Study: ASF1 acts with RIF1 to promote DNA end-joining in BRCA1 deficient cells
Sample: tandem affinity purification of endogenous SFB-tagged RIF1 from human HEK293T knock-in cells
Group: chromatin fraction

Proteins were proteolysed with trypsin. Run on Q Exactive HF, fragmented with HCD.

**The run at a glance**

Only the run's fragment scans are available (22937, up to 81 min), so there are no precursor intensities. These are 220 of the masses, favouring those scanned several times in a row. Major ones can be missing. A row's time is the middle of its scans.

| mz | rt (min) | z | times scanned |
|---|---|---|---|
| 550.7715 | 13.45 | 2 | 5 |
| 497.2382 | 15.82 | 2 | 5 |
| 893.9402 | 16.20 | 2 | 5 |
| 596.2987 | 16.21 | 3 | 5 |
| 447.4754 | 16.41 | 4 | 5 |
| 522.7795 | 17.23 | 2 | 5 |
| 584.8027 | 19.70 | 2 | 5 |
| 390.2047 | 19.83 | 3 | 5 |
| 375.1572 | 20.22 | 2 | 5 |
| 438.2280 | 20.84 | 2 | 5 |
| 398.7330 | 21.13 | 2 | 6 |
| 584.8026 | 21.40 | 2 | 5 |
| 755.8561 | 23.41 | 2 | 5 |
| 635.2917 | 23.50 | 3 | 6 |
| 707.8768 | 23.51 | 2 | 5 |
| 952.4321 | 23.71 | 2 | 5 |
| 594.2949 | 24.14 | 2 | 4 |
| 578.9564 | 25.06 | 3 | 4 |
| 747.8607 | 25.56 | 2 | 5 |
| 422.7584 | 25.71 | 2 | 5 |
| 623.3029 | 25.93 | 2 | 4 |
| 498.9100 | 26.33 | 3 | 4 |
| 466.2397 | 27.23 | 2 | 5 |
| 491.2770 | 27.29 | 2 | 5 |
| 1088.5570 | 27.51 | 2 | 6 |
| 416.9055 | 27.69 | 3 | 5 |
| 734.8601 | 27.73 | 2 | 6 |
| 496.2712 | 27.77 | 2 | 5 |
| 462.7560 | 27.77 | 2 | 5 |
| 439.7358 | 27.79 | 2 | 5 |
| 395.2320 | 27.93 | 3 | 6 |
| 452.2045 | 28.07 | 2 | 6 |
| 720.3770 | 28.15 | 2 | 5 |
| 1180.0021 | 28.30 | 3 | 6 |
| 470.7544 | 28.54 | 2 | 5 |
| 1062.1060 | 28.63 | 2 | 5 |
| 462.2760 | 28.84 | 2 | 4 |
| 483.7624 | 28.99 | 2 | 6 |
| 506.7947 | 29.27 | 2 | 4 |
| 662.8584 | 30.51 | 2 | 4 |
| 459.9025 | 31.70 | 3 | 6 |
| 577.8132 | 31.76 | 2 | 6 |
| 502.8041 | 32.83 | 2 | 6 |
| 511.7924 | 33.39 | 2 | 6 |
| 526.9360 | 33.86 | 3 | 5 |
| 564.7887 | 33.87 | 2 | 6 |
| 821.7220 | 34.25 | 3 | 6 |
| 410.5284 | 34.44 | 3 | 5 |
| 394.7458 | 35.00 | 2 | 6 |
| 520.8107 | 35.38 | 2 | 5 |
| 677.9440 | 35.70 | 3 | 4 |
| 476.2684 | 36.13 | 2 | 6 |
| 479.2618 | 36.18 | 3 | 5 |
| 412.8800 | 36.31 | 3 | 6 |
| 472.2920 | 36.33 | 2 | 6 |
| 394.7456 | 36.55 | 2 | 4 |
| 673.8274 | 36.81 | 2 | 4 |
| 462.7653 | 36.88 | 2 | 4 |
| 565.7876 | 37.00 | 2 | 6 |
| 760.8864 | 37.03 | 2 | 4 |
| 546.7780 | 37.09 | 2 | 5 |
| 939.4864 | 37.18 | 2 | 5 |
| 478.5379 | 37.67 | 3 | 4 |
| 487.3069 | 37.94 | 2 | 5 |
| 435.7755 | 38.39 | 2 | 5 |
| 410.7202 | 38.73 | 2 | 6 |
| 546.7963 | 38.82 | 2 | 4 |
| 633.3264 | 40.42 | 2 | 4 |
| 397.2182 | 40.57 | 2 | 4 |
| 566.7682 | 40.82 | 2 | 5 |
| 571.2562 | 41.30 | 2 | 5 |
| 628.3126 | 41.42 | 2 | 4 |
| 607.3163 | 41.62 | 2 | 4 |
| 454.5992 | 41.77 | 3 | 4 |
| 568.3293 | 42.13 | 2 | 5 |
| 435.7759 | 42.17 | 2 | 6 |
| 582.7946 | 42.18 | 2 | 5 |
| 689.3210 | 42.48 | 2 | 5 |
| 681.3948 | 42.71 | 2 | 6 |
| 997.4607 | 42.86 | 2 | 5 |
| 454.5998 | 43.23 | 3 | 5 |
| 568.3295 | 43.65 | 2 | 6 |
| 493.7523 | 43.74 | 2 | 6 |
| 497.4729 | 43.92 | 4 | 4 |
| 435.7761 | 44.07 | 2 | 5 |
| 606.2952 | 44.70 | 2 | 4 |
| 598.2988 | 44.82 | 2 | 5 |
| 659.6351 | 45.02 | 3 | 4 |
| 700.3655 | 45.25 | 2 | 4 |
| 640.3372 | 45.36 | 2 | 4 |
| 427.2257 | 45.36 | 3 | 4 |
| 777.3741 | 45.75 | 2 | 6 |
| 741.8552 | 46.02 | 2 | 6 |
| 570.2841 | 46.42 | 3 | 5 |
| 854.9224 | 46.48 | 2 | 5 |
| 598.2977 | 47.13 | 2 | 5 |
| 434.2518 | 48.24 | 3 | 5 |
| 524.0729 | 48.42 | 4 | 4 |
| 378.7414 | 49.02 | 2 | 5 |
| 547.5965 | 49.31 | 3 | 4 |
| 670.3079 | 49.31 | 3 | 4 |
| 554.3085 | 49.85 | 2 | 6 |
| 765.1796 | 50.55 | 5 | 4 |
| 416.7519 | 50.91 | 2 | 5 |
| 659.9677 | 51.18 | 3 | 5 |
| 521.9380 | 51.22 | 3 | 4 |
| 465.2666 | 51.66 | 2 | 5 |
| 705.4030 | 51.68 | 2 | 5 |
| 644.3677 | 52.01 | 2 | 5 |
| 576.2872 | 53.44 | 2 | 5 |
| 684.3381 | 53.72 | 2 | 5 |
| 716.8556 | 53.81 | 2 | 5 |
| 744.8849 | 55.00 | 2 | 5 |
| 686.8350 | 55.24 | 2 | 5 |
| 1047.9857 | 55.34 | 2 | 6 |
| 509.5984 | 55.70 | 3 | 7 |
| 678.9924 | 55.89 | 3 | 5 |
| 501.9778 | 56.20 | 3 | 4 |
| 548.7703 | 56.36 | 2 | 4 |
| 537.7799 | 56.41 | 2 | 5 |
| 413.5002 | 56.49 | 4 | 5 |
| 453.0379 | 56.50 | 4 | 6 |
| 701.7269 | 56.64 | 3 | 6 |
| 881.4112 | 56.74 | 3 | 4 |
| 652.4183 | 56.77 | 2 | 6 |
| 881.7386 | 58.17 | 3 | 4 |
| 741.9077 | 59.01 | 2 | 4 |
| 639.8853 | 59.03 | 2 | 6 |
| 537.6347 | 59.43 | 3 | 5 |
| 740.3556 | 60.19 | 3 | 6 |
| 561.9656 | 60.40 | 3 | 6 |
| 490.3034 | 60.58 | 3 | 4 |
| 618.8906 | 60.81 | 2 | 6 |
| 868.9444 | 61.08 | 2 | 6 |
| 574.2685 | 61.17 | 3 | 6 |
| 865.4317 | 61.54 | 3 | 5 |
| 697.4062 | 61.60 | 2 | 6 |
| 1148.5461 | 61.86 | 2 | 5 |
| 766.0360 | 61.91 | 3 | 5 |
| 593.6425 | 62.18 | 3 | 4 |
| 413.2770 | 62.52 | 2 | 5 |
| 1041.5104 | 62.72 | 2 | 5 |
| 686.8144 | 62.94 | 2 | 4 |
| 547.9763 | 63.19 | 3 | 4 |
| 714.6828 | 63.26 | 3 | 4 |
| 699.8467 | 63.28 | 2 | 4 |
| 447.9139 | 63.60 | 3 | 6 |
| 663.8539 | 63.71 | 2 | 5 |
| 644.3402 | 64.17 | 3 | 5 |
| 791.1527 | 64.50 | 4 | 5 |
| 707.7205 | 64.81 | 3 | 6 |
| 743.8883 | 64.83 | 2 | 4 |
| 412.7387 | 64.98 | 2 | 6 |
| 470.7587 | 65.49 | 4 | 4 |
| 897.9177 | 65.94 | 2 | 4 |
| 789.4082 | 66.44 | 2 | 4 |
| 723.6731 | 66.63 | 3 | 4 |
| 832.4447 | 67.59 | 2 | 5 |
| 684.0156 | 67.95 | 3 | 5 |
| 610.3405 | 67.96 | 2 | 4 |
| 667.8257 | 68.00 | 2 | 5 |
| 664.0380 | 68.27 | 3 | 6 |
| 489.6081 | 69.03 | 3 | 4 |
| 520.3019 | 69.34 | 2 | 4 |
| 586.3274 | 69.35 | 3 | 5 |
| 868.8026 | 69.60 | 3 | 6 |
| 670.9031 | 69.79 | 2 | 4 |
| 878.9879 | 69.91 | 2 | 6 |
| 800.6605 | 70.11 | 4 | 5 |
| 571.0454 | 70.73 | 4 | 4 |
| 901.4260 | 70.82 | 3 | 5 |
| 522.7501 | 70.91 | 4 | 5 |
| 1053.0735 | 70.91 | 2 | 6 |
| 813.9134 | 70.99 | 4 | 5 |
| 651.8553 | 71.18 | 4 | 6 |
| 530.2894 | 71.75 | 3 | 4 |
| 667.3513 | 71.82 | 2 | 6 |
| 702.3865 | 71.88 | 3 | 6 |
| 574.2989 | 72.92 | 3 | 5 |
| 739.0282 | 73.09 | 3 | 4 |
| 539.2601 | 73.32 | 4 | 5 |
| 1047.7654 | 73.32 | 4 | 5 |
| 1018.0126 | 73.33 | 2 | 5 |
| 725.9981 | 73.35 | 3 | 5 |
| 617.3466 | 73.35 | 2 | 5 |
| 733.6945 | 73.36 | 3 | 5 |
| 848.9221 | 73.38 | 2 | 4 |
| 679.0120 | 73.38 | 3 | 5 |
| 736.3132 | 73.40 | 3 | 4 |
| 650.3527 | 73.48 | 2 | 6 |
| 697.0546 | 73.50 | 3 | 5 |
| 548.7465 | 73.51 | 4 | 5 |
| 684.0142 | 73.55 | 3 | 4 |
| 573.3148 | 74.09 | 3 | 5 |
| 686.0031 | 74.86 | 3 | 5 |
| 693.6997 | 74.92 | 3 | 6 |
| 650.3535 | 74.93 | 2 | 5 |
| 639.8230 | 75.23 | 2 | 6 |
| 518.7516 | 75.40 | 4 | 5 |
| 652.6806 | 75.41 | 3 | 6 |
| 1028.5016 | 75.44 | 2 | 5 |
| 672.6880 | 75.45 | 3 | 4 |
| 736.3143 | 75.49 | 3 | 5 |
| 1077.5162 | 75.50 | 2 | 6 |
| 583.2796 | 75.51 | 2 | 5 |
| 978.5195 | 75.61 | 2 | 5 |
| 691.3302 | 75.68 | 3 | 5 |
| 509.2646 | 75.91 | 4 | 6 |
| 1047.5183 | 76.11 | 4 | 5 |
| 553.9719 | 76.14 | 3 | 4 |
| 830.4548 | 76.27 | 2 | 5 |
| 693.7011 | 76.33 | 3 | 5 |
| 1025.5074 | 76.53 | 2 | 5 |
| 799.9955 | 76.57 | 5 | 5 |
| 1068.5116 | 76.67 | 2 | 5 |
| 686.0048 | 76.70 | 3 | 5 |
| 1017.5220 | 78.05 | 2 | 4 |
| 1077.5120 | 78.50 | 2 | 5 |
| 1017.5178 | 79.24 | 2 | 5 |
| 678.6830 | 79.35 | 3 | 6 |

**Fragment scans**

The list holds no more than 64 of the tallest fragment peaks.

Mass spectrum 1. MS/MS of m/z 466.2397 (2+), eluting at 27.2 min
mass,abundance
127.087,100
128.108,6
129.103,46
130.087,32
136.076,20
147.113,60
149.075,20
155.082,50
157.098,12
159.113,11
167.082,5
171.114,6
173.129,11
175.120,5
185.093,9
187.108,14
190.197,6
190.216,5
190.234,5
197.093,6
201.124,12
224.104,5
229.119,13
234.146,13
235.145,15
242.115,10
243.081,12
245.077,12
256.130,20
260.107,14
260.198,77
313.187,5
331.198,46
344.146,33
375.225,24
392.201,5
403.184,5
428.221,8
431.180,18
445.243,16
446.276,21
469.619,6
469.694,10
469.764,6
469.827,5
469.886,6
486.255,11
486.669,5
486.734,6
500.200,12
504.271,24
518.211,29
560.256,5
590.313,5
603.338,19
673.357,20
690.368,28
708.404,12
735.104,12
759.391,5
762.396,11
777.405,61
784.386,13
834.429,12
Hits:
1. GPSSVEDIK (prob. 99%)
Source protein: Nucleophosmin (NPM1, P06748)
Marked peaks: 147.113: y1, 260.198: y2, 375.225: y3, 504.271: y4, 603.338: y5, 690.368: y6, 777.405: y7, 155.082: b2, 242.115: b3, 428.221: b5, 129.103: y1-H2O, 130.087: y1-NH3, 486.255: y4-H2O, 759.391: y7-H2O, 224.104: b3-H2O, 127.087: a2, 157.098: PS-CO internal, 159.113: SV-CO internal, 167.082: PS-H2O internal, 185.093: PS internal, 187.108: SV internal, 201.124: VE-CO internal, 229.119: VE internal, 245.077: ED internal, 344.146: VED internal, 403.184: SSVE internal, 431.180: SVED internal

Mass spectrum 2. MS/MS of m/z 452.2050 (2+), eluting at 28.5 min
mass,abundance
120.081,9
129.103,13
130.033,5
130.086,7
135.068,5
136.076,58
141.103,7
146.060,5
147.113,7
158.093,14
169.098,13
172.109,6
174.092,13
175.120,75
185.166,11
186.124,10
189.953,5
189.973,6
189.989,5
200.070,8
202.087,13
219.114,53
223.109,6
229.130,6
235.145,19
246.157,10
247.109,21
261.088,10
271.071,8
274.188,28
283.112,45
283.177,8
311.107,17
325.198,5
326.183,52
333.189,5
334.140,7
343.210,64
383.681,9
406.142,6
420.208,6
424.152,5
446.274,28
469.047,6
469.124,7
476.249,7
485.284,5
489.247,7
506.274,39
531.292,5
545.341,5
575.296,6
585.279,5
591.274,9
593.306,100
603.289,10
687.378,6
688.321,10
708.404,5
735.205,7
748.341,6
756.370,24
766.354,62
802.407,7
Hits:
1. M[Oxidation]YSYPAR (prob. 99%)
Source protein: Heterogeneous nuclear ribonucleoproteins C1/C2 (HNRNPC, P07910)
Marked peaks: 175.120: y1, 246.157: y2, 343.210: y3, 506.274: y4, 593.306: y5, 756.370: y6, 311.107: b2, 158.093: y1-NH3, 229.130: y2-NH3, 325.198: y3-H2O, 326.183: y3-NH3, 489.247: y4-NH3, 575.296: y5-H2O, 247.109: b2-CH4SO, 334.140: b3-CH4SO, 283.112: a2, 420.208: parent-CH4SO²⁺, 141.103: PA-CO internal, 169.098: PA internal, 136.076: Imm-Y

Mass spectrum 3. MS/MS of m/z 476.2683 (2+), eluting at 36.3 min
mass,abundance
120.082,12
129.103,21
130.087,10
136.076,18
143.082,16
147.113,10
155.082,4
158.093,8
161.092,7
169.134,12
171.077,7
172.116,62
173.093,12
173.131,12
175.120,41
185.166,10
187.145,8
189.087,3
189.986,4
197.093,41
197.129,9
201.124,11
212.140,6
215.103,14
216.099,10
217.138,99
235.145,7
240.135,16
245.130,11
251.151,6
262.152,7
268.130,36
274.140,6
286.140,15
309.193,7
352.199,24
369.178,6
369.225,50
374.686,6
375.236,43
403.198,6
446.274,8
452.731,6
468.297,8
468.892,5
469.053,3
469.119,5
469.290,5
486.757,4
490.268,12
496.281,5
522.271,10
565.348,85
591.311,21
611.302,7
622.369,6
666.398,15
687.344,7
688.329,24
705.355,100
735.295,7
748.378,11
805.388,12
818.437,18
Hits:
1. [Acetyl]-ATATPVPPR (prob. 99%)
Source protein: Lamin-B1 (LMNB1, P20700)
Marked peaks: 175.120: y1, 369.225: y3, 468.297: y4, 565.348: y5, 666.398: y6, 215.103: b2, 286.140: b3, 158.093: y1-NH3, 352.199: y3-NH3, 197.093: b2-H2O, 268.130: b3-H2O, 369.178: b4-H2O, 274.140: TAT internal
Probably mixed in: MINTDLSR, 2+, precursor 475.24. Ions: 262.152: y2, 375.236: y3, 591.311: y5, 705.355: y6, 818.437: y7

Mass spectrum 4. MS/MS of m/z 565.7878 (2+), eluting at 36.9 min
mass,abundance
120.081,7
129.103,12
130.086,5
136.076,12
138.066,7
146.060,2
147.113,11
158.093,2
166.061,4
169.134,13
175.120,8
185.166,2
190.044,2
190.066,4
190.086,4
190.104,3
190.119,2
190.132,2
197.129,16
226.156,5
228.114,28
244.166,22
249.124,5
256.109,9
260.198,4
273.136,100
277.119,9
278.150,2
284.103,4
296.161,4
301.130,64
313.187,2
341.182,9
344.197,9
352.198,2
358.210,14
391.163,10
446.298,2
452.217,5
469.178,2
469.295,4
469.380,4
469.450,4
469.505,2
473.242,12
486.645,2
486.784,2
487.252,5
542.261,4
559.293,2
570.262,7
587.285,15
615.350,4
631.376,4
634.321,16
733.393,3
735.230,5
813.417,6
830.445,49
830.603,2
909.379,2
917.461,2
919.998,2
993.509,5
Hits:
1. HYPVFENPK (prob. 99%)
Source protein: Double-stranded RNA-specific adenosine deaminase (ADAR, P55265)
Marked peaks: 147.113: y1, 244.166: y2, 358.210: y3, 487.252: y4, 634.321: y5, 733.393: y6, 830.445: y7, 993.509: y8, 301.130: b2, 129.103: y1-H2O, 130.086: y1-NH3, 226.156: y2-H2O, 341.182: y3-NH3, 813.417: y7-NH3, 273.136: a2, 169.134: PV-CO internal, 197.129: PV internal, 249.124: FE-CO internal, 277.119: FE internal, 344.197: PVF internal, 391.163: FEN internal, 473.242: PVFE internal, 587.285: PVFEN internal, 120.081: Imm-F, 136.076: Imm-Y

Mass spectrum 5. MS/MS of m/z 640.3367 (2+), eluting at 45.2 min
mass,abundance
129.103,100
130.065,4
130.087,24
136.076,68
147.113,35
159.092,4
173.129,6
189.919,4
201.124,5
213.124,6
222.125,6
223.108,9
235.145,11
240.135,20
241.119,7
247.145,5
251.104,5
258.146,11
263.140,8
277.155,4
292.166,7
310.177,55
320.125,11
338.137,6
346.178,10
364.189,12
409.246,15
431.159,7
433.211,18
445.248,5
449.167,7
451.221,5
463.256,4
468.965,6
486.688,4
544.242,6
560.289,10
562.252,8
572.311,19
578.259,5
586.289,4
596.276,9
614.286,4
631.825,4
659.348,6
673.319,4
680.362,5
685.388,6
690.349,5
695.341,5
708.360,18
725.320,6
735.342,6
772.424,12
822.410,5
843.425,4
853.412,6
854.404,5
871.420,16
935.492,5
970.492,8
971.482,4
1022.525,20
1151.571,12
Hits:
1. KESYSIYVYK (prob. 99%)
Source protein: Histone H2B type 1-J (H2BC11, P06899) (or a close relative)
Marked peaks: 147.113: y1, 310.177: y2, 409.246: y3, 572.311: y4, 685.388: y5, 772.424: y6, 935.492: y7, 1022.525: y8, 1151.571: y9, 258.146: b2, 708.360: b6, 871.420: b7, 970.492: b8, 129.103: y1-H2O, 130.087: y1-NH3, 292.166: y2-H2O, 240.135: b2-H2O, 241.119: b2-NH3, 690.349: b6-H2O, 853.412: b7-H2O, 854.404: b7-NH3, 680.362: a6, 843.425: a7, 631.825: parent-NH3²⁺, 173.129: SI-CO internal, 201.124: SI internal, 223.108: SY-CO internal, 235.145: YV-CO internal, 251.104: SY internal, 263.140: YV internal, 277.155: IY internal, 320.125: SYS-H2O internal, 338.137: SYS internal, 346.178: YSI-H2O internal, 364.189: YSI internal, 451.221: SYSI internal, 463.256: SIYV internal, 136.076: Imm-Y

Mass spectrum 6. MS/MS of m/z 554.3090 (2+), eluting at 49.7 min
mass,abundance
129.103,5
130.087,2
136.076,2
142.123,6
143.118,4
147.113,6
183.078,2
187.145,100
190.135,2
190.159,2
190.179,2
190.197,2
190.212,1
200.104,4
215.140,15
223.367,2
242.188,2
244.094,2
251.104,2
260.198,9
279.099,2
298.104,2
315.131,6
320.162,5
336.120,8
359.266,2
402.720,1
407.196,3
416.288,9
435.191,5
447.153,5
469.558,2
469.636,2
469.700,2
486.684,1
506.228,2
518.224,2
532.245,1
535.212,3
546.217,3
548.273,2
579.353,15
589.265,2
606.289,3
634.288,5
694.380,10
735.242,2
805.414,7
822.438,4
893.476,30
Hits:
1. TIAQDYGVLK (prob. 99%)
Source protein: Peroxiredoxin-1 (PRDX1, Q06830)
Marked peaks: 147.113: y1, 260.198: y2, 359.266: y3, 416.288: y4, 579.353: y5, 694.380: y6, 822.438: y7, 893.476: y8, 215.140: b2, 129.103: y1-H2O, 130.087: y1-NH3, 242.188: y2-H2O, 805.414: y7-NH3, 402.720: y7-H2O²⁺, 187.145: a2, 200.104: AQ internal, 244.094: QD internal, 251.104: DY-CO internal, 279.099: DY internal, 315.131: AQD internal, 320.162: YGV internal, 336.120: DYG internal, 435.191: DYGV internal, 136.076: Imm-Y

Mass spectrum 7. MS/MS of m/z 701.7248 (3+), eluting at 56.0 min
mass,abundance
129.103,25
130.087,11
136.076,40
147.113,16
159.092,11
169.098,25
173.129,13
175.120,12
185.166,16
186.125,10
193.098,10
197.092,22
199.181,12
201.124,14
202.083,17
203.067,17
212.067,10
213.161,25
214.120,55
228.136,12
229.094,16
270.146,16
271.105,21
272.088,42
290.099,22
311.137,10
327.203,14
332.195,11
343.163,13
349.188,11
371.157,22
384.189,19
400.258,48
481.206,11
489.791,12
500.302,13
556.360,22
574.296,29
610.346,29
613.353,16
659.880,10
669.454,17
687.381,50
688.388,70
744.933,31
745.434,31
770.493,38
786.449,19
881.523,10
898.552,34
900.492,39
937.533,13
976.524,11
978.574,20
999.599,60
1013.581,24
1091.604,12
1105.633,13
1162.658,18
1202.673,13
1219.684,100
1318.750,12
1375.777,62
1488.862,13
Hits:
1. VNNSSLIGVGYTQTLRPGVK (prob. 99%)
Source protein: Non-selective voltage-gated ion channel VDAC2 (VDAC2, P45880)
Marked peaks: 147.113: y1, 400.258: y4, 556.360: y5, 770.493: y7, 898.552: y8, 999.599: y9, 500.302: y9²⁺, 1162.658: y10, 1219.684: y11, 610.346: y11²⁺, 1318.750: y12, 659.880: y12²⁺, 1375.777: y13, 688.388: y13²⁺, 1488.862: y14, 744.933: y14²⁺, 214.120: b2, 129.103: y1-H2O, 130.087: y1-NH3, 881.523: y8-NH3, 197.092: b2-NH3, 311.137: b3-NH3, 186.125: a2, 173.129: SL-CO internal, 201.124: SL internal, 202.083: NS internal, 229.094: NN internal, 327.203: IGVG internal, 136.076: Imm-Y, 745.434: y14²⁺ iso1

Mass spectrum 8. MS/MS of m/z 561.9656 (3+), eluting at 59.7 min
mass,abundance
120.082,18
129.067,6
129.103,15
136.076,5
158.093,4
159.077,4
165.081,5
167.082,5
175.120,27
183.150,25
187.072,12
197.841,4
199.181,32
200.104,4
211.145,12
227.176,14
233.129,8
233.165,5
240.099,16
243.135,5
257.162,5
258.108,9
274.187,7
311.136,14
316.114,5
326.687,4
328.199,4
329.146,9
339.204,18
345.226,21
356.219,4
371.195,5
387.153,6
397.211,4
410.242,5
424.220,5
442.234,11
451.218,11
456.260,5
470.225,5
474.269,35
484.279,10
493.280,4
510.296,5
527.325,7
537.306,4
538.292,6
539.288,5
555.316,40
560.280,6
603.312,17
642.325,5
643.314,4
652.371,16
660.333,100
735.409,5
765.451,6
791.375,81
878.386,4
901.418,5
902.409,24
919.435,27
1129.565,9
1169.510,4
Hits:
1. LIEQAPIQMGEEAVR (prob. 99%)
Source protein: Telomere-associated protein RIF1 (RIF1, Q5UIP0)
Marked peaks: 175.120: y1, 274.187: y2, 345.226: y3, 474.269: y4, 603.312: y5, 660.333: y6, 791.375: y7, 919.435: y8, 1129.565: y10, 227.176: b2, 356.219: b3, 484.279: b4, 555.316: b5, 652.371: b6, 765.451: b7, 158.093: y1-NH3, 257.162: y2-NH3, 328.199: y3-NH3, 456.260: y4-H2O, 642.325: y6-H2O, 901.418: y8-H2O, 902.409: y8-NH3, 451.218: y8-H2O²⁺, 537.306: b5-H2O, 538.292: b5-NH3, 199.181: a2, 527.325: a5, 159.077: GE-CO internal, 183.150: PI-CO internal, 187.072: GE internal, 200.104: QA internal, 211.145: PI internal, 240.099: EQ-H2O internal, 243.135: IE internal, 258.108: EQ internal, 311.136: EQA-H2O internal, 316.114: GEE internal, 329.146: EQA internal, 339.204: PIQ internal, 371.195: IEQ internal, 387.153: GEEA internal, 410.242: QAPI internal, 442.234: IEQA internal

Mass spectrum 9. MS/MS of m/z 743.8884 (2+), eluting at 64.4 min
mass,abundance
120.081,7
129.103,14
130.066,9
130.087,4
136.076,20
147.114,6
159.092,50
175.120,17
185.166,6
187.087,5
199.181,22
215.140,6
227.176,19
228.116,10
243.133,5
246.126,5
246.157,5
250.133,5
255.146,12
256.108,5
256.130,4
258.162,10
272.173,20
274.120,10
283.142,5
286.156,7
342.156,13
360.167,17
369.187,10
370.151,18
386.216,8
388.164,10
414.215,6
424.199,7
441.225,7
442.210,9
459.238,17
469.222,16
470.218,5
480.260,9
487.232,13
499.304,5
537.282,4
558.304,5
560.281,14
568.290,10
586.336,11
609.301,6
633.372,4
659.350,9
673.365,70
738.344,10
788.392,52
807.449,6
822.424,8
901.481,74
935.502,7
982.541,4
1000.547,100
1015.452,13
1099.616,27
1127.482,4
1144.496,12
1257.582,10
Hits:
1. GGSWVVIDSSINPR (prob. 99%)
Source protein: Acetyl-CoA carboxylase 1 (ACACA, Q13085)
Marked peaks: 175.120: y1, 272.173: y2, 386.216: y3, 499.304: y4, 586.336: y5, 673.365: y6, 788.392: y7, 901.481: y8, 1000.547: y9, 1099.616: y10, 388.164: b4, 487.232: b5, 255.146: y2-NH3, 369.187: y3-NH3, 982.541: y9-H2O, 370.151: b4-H2O, 469.222: b5-H2O, 568.290: b6-H2O, 360.167: a4, 459.238: a5, 246.126: SW-CO internal, 256.108: SW-H2O internal, 258.162: WV-CO internal, 274.120: SW internal, 286.156: WV internal, 159.092: Imm-W

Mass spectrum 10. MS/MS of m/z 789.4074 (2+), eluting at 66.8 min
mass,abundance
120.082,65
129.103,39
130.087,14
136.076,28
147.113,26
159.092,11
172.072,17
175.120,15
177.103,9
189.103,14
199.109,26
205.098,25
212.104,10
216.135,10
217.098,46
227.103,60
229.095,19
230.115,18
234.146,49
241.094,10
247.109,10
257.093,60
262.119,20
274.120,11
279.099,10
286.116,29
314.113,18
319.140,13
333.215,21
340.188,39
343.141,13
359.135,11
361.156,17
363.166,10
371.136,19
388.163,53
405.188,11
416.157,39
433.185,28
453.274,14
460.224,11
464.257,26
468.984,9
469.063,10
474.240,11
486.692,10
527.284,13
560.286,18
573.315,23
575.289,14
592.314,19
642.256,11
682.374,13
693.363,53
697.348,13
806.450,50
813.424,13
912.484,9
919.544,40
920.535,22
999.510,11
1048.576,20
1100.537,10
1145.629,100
Hits:
1. FGGGNPELLTQMVSK (prob. 99%)
Source protein: Trifunctional enzyme subunit alpha, mitochondrial (HADHA, P40939)
Marked peaks: 147.113: y1, 234.146: y2, 333.215: y3, 464.257: y4, 592.314: y5, 693.363: y6, 806.450: y7, 1048.576: y9, 1145.629: y10, 573.315: y10²⁺, 205.098: b2, 262.119: b3, 319.140: b4, 433.185: b5, 129.103: y1-H2O, 130.087: y1-NH3, 216.135: y2-H2O, 575.289: y5-NH3, 416.157: b5-NH3, 642.256: b7-NH3, 177.103: a2, 405.188: a5, 172.072: GN internal, 199.109: PE-CO internal, 212.104: NP internal, 227.103: PE internal, 229.095: GGN internal, 230.115: TQ internal, 286.116: GGGN internal, 340.188: PEL internal, 361.156: TQM internal, 453.274: PELL internal, 460.224: TQMV internal, 474.240: LTQM internal, 120.082: Imm-F

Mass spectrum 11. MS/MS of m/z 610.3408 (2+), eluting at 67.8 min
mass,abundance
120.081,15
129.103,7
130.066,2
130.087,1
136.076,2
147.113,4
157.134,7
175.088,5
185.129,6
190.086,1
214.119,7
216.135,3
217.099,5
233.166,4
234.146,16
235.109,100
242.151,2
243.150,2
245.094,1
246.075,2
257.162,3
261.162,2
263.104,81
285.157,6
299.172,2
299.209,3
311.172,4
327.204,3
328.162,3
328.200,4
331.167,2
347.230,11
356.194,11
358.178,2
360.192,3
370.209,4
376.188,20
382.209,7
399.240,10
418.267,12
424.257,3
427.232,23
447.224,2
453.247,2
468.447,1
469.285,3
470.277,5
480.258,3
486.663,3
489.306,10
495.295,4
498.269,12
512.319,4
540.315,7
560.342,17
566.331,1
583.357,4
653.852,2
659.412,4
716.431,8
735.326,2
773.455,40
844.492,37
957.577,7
Hits:
1. DFLAGGVAAAISK (prob. 99%)
Source protein: ADP/ATP translocase 2 (SLC25A5, P05141)
Marked peaks: 147.113: y1, 234.146: y2, 347.230: y3, 418.267: y4, 489.306: y5, 560.342: y6, 659.412: y7, 716.431: y8, 773.455: y9, 844.492: y10, 957.577: y11, 263.104: b2, 376.188: b3, 447.224: b4, 129.103: y1-H2O, 130.087: y1-NH3, 216.135: y2-H2O, 245.094: b2-H2O, 358.178: b3-H2O, 235.109: a2, 157.134: LA-CO internal, 185.129: LA internal, 214.119: GGV internal, 233.166: FL-CO internal, 242.151: LAG internal, 261.162: FL internal, 285.157: AGGV internal, 299.172: LAGG internal, 327.204: AAAI internal, 120.081: Imm-F

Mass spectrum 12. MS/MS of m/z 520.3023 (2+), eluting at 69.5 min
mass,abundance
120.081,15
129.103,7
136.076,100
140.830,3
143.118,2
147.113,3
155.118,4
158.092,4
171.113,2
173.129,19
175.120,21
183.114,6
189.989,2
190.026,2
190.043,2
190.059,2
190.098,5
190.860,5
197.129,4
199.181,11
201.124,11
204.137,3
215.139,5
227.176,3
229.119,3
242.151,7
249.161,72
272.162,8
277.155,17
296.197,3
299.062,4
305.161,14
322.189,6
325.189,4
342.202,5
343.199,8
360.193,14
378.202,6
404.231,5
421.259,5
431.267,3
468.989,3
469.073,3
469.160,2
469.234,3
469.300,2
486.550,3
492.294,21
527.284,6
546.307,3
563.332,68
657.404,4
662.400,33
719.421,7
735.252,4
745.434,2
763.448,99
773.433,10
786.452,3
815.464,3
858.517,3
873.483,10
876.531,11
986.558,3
Hits:
1. YLTVAAVFR (prob. 99%)
Source protein: Tubulin beta chain (TUBB, P07437) (or a close relative)
Marked peaks: 175.120: y1, 322.189: y2, 421.259: y3, 492.294: y4, 563.332: y5, 662.400: y6, 763.448: y7, 876.531: y8, 277.155: b2, 378.202: b3, 158.092: y1-NH3, 305.161: y2-NH3, 404.231: y3-NH3, 546.307: y5-NH3, 745.434: y7-H2O, 858.517: y8-H2O, 360.193: b3-H2O, 249.161: a2, 143.118: VA-CO internal, 171.113: VA internal, 173.129: TV-CO internal, 183.114: TV-H2O internal, 197.129: LT-H2O internal, 201.124: TV internal, 215.139: LT internal, 242.151: VAA internal, 272.162: TVA internal, 343.199: TVAA internal, 120.081: Imm-F, 136.076: Imm-Y

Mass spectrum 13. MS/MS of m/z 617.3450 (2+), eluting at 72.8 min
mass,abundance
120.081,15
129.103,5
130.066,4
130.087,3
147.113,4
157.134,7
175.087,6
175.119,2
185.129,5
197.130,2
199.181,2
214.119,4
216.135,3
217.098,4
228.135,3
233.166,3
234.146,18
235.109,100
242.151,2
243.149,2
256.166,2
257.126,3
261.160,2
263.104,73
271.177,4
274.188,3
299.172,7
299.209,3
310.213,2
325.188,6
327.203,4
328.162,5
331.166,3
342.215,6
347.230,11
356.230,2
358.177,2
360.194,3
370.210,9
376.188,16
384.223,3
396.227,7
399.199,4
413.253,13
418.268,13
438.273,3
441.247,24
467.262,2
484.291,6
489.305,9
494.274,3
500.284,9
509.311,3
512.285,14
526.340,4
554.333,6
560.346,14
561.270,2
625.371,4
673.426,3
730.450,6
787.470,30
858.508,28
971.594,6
Hits:
1. DFLAGGIAAAISK (prob. 99%)
Source protein: ADP/ATP translocase 3 (SLC25A6, P12236)
Marked peaks: 147.113: y1, 234.146: y2, 347.230: y3, 418.268: y4, 489.305: y5, 560.346: y6, 673.426: y7, 730.450: y8, 787.470: y9, 858.508: y10, 971.594: y11, 263.104: b2, 376.188: b3, 561.270: b6, 129.103: y1-H2O, 130.087: y1-NH3, 216.135: y2-H2O, 358.177: b3-H2O, 235.109: a2, 157.134: LA-CO internal, 185.129: LA internal, 214.119: AAA internal, 228.135: GGI internal, 233.166: FL-CO internal, 242.151: LAG internal, 256.166: IAA internal, 261.160: FL internal, 299.172: LAGG internal, 327.203: IAAA internal, 120.081: Imm-F

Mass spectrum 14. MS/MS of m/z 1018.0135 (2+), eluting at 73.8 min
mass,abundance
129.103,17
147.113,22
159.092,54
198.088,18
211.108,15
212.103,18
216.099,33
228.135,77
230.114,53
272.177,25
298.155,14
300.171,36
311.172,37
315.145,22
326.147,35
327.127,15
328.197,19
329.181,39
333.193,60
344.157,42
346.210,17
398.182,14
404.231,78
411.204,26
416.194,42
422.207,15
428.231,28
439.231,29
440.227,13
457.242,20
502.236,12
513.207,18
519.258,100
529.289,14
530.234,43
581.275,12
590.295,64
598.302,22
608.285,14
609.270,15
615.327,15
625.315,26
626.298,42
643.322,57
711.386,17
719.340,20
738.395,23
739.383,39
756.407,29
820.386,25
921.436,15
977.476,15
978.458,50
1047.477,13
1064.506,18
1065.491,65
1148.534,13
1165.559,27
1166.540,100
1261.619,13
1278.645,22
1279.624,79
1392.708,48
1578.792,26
Hits:
1. INTQWLLTSGTTEAN[Deamidated]AWK (prob. 99%)
Source protein: Streptavidin (P22629, Streptomyces avidinii), a common contaminant
Marked peaks: 147.113: y1, 333.193: y2, 404.231: y3, 519.258: y4, 590.295: y5, 719.340: y6, 820.386: y7, 921.436: y8, 978.458: y9, 1065.491: y10, 1166.540: y11, 1279.624: y12, 1392.708: y13, 1578.792: y14, 228.135: b2, 329.181: b3, 457.242: b4, 643.322: b5, 756.407: b6, 129.103: y1-H2O, 502.236: y4-NH3, 1047.477: y10-H2O, 1148.534: y11-H2O, 1261.619: y12-H2O, 211.108: b2-NH3, 311.172: b3-H2O, 439.231: b4-H2O, 625.315: b5-H2O, 626.298: b5-NH3, 738.395: b6-H2O, 739.383: b6-NH3, 615.327: a5, 198.088: NT-H2O internal, 212.103: TQ-H2O internal, 216.099: NT internal, 230.114: TQ internal, 272.177: WL-CO internal, 300.171: WL internal, 315.145: QW internal, 326.147: NTQ-H2O internal, 344.157: NTQ internal, 398.182: TQW-H2O internal, 416.194: TQW internal, 428.231: QWL internal, 530.234: NTQW internal, 159.092: Imm-W

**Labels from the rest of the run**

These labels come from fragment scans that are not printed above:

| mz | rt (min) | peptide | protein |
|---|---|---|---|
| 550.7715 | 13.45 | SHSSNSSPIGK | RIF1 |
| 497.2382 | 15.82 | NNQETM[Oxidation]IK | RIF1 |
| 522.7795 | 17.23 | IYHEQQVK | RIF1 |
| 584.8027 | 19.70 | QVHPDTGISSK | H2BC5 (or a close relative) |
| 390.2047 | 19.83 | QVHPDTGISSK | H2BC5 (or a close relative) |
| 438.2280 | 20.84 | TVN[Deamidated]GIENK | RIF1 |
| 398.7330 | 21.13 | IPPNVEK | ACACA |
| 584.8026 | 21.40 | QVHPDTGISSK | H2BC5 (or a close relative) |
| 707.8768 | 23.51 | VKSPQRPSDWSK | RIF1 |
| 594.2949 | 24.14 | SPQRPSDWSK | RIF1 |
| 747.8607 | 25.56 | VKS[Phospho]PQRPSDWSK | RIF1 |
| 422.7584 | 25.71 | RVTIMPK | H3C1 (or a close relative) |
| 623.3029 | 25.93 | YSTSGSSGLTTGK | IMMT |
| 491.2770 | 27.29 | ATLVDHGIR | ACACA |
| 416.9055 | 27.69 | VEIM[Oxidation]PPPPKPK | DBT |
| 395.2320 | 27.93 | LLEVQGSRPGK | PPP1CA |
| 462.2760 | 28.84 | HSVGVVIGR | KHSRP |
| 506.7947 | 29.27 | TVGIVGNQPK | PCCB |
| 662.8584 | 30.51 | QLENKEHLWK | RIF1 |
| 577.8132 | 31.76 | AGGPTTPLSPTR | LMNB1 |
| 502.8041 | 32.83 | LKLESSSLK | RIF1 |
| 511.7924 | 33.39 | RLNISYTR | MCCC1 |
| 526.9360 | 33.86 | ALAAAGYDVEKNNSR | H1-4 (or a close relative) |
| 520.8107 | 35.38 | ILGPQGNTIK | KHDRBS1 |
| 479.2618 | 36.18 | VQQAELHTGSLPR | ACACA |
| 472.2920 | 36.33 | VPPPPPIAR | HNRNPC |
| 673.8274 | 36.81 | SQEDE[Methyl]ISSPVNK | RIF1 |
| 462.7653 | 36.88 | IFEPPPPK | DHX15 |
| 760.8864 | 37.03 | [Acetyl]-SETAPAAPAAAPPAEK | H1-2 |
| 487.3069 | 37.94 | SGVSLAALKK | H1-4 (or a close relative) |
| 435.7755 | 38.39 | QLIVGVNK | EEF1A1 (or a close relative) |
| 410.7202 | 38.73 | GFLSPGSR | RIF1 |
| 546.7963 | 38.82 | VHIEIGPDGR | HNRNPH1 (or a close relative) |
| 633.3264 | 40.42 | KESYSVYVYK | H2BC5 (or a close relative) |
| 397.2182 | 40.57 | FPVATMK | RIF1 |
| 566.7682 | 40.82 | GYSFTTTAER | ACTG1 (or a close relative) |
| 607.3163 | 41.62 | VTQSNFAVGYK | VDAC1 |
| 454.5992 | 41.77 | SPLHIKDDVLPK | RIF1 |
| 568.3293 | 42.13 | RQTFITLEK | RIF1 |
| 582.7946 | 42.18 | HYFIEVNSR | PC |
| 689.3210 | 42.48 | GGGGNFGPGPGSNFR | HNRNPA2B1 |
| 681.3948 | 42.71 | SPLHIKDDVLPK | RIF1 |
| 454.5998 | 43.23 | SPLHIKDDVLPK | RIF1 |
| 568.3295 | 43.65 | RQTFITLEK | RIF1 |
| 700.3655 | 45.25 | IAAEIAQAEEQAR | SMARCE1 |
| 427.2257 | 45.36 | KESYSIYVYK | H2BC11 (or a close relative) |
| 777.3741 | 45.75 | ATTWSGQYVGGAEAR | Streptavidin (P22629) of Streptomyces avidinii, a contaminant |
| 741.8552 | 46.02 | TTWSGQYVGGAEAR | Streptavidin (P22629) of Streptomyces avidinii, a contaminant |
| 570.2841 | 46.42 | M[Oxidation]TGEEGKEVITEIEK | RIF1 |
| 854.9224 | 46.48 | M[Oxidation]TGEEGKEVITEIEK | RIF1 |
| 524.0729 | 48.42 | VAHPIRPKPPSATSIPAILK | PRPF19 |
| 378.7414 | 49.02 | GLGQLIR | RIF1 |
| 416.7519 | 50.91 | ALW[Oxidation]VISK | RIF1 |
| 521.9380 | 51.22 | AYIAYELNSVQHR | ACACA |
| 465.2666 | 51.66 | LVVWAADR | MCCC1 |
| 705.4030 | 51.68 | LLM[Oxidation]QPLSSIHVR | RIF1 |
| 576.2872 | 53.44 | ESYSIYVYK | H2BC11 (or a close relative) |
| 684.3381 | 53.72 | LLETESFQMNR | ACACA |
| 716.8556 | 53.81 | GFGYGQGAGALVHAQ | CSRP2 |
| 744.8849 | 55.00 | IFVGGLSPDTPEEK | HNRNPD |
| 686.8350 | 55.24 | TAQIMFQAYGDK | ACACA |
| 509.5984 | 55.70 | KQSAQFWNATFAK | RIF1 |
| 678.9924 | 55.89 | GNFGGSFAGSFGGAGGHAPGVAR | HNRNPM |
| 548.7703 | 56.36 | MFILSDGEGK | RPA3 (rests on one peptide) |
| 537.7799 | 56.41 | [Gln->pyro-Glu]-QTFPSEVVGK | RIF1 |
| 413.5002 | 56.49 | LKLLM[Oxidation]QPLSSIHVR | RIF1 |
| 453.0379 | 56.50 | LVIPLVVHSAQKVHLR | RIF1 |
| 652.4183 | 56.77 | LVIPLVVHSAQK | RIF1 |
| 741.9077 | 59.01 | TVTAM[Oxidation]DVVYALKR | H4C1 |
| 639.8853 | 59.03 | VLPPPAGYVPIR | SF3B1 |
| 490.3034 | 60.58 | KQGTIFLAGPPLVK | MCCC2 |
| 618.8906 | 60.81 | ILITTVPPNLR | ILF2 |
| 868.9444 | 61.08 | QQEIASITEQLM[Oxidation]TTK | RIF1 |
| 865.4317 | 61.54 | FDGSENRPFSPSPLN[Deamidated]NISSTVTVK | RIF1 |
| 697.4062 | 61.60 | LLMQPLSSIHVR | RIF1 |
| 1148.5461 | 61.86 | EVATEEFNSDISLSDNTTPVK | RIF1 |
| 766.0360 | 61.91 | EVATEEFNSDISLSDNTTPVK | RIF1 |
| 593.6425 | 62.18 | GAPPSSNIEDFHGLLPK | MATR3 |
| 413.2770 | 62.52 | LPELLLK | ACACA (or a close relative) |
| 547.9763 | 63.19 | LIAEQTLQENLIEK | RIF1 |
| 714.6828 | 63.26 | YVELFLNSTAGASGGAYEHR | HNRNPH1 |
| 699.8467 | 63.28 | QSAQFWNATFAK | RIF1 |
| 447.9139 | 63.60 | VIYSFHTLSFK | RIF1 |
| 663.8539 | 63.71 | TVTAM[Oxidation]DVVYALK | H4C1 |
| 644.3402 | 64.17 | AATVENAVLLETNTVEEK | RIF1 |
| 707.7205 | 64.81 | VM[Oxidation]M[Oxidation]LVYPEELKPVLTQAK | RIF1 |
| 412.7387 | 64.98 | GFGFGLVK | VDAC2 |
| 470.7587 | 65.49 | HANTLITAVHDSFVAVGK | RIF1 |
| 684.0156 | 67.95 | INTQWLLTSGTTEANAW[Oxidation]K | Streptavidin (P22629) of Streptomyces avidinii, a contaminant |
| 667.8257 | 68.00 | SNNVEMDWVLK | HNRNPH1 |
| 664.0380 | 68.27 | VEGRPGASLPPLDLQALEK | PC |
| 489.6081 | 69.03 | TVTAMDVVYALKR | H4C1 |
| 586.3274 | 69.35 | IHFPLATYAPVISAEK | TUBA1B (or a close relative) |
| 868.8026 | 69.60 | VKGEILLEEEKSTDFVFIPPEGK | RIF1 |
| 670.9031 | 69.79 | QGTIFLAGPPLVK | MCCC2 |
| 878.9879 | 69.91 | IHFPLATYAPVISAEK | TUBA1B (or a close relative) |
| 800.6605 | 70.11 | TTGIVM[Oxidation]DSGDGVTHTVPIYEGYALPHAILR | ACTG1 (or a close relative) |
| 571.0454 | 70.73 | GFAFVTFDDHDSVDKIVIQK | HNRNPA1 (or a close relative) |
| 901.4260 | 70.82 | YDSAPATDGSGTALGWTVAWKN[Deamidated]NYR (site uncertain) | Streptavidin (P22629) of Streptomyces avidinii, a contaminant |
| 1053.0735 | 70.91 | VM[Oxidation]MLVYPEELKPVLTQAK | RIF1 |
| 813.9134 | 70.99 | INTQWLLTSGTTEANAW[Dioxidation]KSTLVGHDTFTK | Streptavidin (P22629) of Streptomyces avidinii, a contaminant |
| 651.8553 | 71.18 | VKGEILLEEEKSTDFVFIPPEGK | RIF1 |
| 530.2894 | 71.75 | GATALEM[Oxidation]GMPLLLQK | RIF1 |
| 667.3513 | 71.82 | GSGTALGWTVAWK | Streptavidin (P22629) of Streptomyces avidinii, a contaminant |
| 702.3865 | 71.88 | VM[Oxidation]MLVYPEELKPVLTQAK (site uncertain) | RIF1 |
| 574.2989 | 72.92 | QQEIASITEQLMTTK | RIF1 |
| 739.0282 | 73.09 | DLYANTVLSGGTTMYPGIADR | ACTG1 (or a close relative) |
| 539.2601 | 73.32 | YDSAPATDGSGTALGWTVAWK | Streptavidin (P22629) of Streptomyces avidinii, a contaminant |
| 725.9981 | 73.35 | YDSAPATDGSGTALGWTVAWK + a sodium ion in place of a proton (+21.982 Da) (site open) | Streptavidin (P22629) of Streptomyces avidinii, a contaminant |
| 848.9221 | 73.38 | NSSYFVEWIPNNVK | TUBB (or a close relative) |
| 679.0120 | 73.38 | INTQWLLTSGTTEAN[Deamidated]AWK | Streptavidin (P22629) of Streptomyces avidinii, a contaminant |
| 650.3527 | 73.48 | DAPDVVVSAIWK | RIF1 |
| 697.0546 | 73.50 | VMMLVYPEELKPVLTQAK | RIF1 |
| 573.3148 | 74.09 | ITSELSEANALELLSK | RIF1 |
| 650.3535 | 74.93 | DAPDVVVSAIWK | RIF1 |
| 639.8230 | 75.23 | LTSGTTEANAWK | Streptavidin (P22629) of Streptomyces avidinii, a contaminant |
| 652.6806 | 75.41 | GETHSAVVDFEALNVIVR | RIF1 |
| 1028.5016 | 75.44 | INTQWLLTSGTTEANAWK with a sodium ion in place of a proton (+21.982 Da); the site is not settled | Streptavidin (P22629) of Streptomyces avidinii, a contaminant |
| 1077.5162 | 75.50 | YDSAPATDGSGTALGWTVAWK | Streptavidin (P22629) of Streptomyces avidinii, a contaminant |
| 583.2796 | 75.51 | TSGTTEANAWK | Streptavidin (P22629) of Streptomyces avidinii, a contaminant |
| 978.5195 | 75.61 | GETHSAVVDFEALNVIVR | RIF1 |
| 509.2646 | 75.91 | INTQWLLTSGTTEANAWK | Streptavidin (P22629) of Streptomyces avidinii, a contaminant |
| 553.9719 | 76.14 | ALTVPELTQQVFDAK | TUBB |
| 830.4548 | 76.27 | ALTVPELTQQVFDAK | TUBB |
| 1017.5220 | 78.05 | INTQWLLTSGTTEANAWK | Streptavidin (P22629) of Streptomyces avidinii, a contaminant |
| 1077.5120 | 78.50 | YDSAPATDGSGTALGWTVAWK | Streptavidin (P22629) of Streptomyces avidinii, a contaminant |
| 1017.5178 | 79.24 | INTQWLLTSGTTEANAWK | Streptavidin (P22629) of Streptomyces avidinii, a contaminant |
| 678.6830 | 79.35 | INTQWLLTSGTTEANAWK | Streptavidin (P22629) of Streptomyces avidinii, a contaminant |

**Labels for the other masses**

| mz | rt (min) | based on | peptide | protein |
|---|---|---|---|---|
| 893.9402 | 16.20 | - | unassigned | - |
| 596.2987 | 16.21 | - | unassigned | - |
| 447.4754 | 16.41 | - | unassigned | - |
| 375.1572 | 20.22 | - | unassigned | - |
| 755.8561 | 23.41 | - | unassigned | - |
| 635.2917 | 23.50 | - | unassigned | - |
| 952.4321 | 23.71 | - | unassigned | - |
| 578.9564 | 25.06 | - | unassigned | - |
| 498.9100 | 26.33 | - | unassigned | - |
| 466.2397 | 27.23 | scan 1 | GPSSVEDIK | NPM1 |
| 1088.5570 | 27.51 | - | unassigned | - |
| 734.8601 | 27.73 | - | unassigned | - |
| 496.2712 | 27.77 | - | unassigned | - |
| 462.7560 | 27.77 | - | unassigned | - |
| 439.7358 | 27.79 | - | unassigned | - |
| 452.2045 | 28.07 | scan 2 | M[Oxidation]YSYPAR | HNRNPC |
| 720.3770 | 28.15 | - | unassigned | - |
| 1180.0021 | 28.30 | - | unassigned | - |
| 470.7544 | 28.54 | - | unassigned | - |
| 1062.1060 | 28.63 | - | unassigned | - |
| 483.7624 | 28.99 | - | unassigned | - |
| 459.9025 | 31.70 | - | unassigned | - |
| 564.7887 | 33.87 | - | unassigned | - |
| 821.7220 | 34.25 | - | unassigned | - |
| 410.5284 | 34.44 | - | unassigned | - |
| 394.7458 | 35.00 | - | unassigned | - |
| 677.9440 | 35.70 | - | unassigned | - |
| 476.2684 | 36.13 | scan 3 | [Acetyl]-ATATPVPPR | LMNB1 |
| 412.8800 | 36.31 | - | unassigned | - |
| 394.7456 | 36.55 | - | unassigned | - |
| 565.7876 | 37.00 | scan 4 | HYPVFENPK | ADAR |
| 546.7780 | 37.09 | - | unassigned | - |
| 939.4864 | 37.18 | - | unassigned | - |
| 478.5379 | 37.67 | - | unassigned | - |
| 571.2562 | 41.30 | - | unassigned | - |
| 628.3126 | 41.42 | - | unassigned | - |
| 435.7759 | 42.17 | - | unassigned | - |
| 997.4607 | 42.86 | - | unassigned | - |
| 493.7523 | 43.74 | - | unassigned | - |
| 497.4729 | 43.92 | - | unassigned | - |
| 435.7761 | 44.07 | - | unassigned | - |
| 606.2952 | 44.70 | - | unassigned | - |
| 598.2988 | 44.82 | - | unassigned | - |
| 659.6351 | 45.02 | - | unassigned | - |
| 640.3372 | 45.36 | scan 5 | KESYSIYVYK | H2BC11 (or a close relative) |
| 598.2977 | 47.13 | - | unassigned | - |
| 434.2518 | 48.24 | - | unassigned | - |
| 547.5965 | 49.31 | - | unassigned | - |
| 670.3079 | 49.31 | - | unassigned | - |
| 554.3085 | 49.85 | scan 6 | TIAQDYGVLK | PRDX1 |
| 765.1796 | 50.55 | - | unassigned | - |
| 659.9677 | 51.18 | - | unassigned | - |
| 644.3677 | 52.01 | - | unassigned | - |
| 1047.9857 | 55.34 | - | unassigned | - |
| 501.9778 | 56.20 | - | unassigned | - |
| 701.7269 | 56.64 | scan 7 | VNNSSLIGVGYTQTLRPGVK | VDAC2 |
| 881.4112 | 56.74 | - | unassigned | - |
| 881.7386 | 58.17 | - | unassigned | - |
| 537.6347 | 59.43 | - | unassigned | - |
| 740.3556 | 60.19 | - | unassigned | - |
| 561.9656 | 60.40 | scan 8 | LIEQAPIQMGEEAVR | RIF1 |
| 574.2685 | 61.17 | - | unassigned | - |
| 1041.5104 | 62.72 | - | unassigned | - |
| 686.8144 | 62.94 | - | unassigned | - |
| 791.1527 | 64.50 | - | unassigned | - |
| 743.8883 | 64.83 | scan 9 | GGSWVVIDSSINPR | ACACA |
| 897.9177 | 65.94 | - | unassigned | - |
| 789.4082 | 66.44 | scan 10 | FGGGNPELLTQMVSK | HADHA |
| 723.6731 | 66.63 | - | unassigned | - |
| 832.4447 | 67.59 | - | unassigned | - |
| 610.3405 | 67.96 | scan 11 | DFLAGGVAAAISK | SLC25A5 |
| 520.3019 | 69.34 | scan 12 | YLTVAAVFR | TUBB (or a close relative) |
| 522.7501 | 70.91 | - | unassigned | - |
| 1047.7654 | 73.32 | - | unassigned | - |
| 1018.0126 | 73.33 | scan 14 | INTQWLLTSGTTEAN[Deamidated]AWK | Streptavidin (P22629) of Streptomyces avidinii, a contaminant |
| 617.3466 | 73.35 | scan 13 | DFLAGGIAAAISK | SLC25A6 |
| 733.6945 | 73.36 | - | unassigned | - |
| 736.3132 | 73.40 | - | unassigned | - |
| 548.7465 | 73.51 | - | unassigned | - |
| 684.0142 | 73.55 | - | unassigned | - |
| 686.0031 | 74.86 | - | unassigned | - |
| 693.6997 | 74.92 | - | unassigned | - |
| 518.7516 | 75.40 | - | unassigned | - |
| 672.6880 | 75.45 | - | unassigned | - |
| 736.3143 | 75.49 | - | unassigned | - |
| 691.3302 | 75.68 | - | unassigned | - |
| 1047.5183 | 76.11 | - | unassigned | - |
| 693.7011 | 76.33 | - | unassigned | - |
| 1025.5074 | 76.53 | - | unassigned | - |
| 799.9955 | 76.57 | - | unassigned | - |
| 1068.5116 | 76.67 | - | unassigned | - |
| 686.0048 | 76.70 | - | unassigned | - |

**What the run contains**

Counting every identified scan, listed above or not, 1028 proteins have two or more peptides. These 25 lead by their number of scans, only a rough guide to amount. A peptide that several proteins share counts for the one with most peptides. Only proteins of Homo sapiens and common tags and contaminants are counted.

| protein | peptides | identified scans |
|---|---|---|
| Telomere-associated protein RIF1 (RIF1, Q5UIP0) | 202 | 1521 |
| Streptavidin (P22629, Streptomyces avidinii), a common contaminant | 52 | 1338 |
| Acetyl-CoA carboxylase 1 (ACACA, Q13085) | 111 | 364 |
| Vimentin (VIM, P08670) | 50 | 156 |
| Histone H4 (H4C1, P62805) | 17 | 131 |
| Pyruvate carboxylase, mitochondrial (PC, P11498) | 51 | 127 |
| Lamin-B1 (LMNB1, P20700) | 51 | 119 |
| Heterogeneous nuclear ribonucleoprotein M (HNRNPM, P52272) | 43 | 117 |
| DNA-dependent protein kinase catalytic subunit (PRKDC, P78527) | 86 | 114 |
| Poly [ADP-ribose] polymerase 1 (PARP1, P09874) | 51 | 113 |
| Elongation factor 1-alpha 1 (EEF1A1, P68104) (or a close relative) | 27 | 107 |
| Actin, cytoplasmic 2 (ACTG1, P63261) (or a close relative) | 21 | 107 |
| Tubulin beta chain (TUBB, P07437) | 18 | 95 |
| Histone H2A type 1-D (H2AC7, P20671) (or a close relative) | 10 | 94 |
| Propionyl-CoA carboxylase alpha chain, mitochondrial (PCCA, P05165) | 39 | 83 |
| U5 small nuclear ribonucleoprotein 200 kDa helicase (SNRNP200, O75643) | 57 | 80 |
| Pre-mRNA-processing-splicing factor 8 (PRPF8, Q6P2Q9) | 62 | 79 |
| Histone H2B type 1-D (H2BC5, P58876) (or a close relative) | 12 | 76 |
| Tubulin alpha-1B chain (TUBA1B, P68363) (or a close relative) | 20 | 75 |
| Heterogeneous nuclear ribonucleoprotein U (HNRNPU, Q00839) | 31 | 73 |
| SWI/SNF-related matrix-associated actin-dependent regulator of chromatin subfamily A member 5 (SMARCA5, O60264) | 41 | 72 |
| Lipoamide acyltransferase component of branched-chain alpha-keto acid dehydrogenase complex, mitochondrial (DBT, P11182) | 25 | 68 |
| Chromodomain-helicase-DNA-binding protein 4 (CHD4, Q14839) | 43 | 67 |
| Histone H3.1 (H3C1, P68431) (or a close relative) | 10 | 66 |
| Splicing factor 3B subunit 1 (SF3B1, O75533) | 40 | 65 |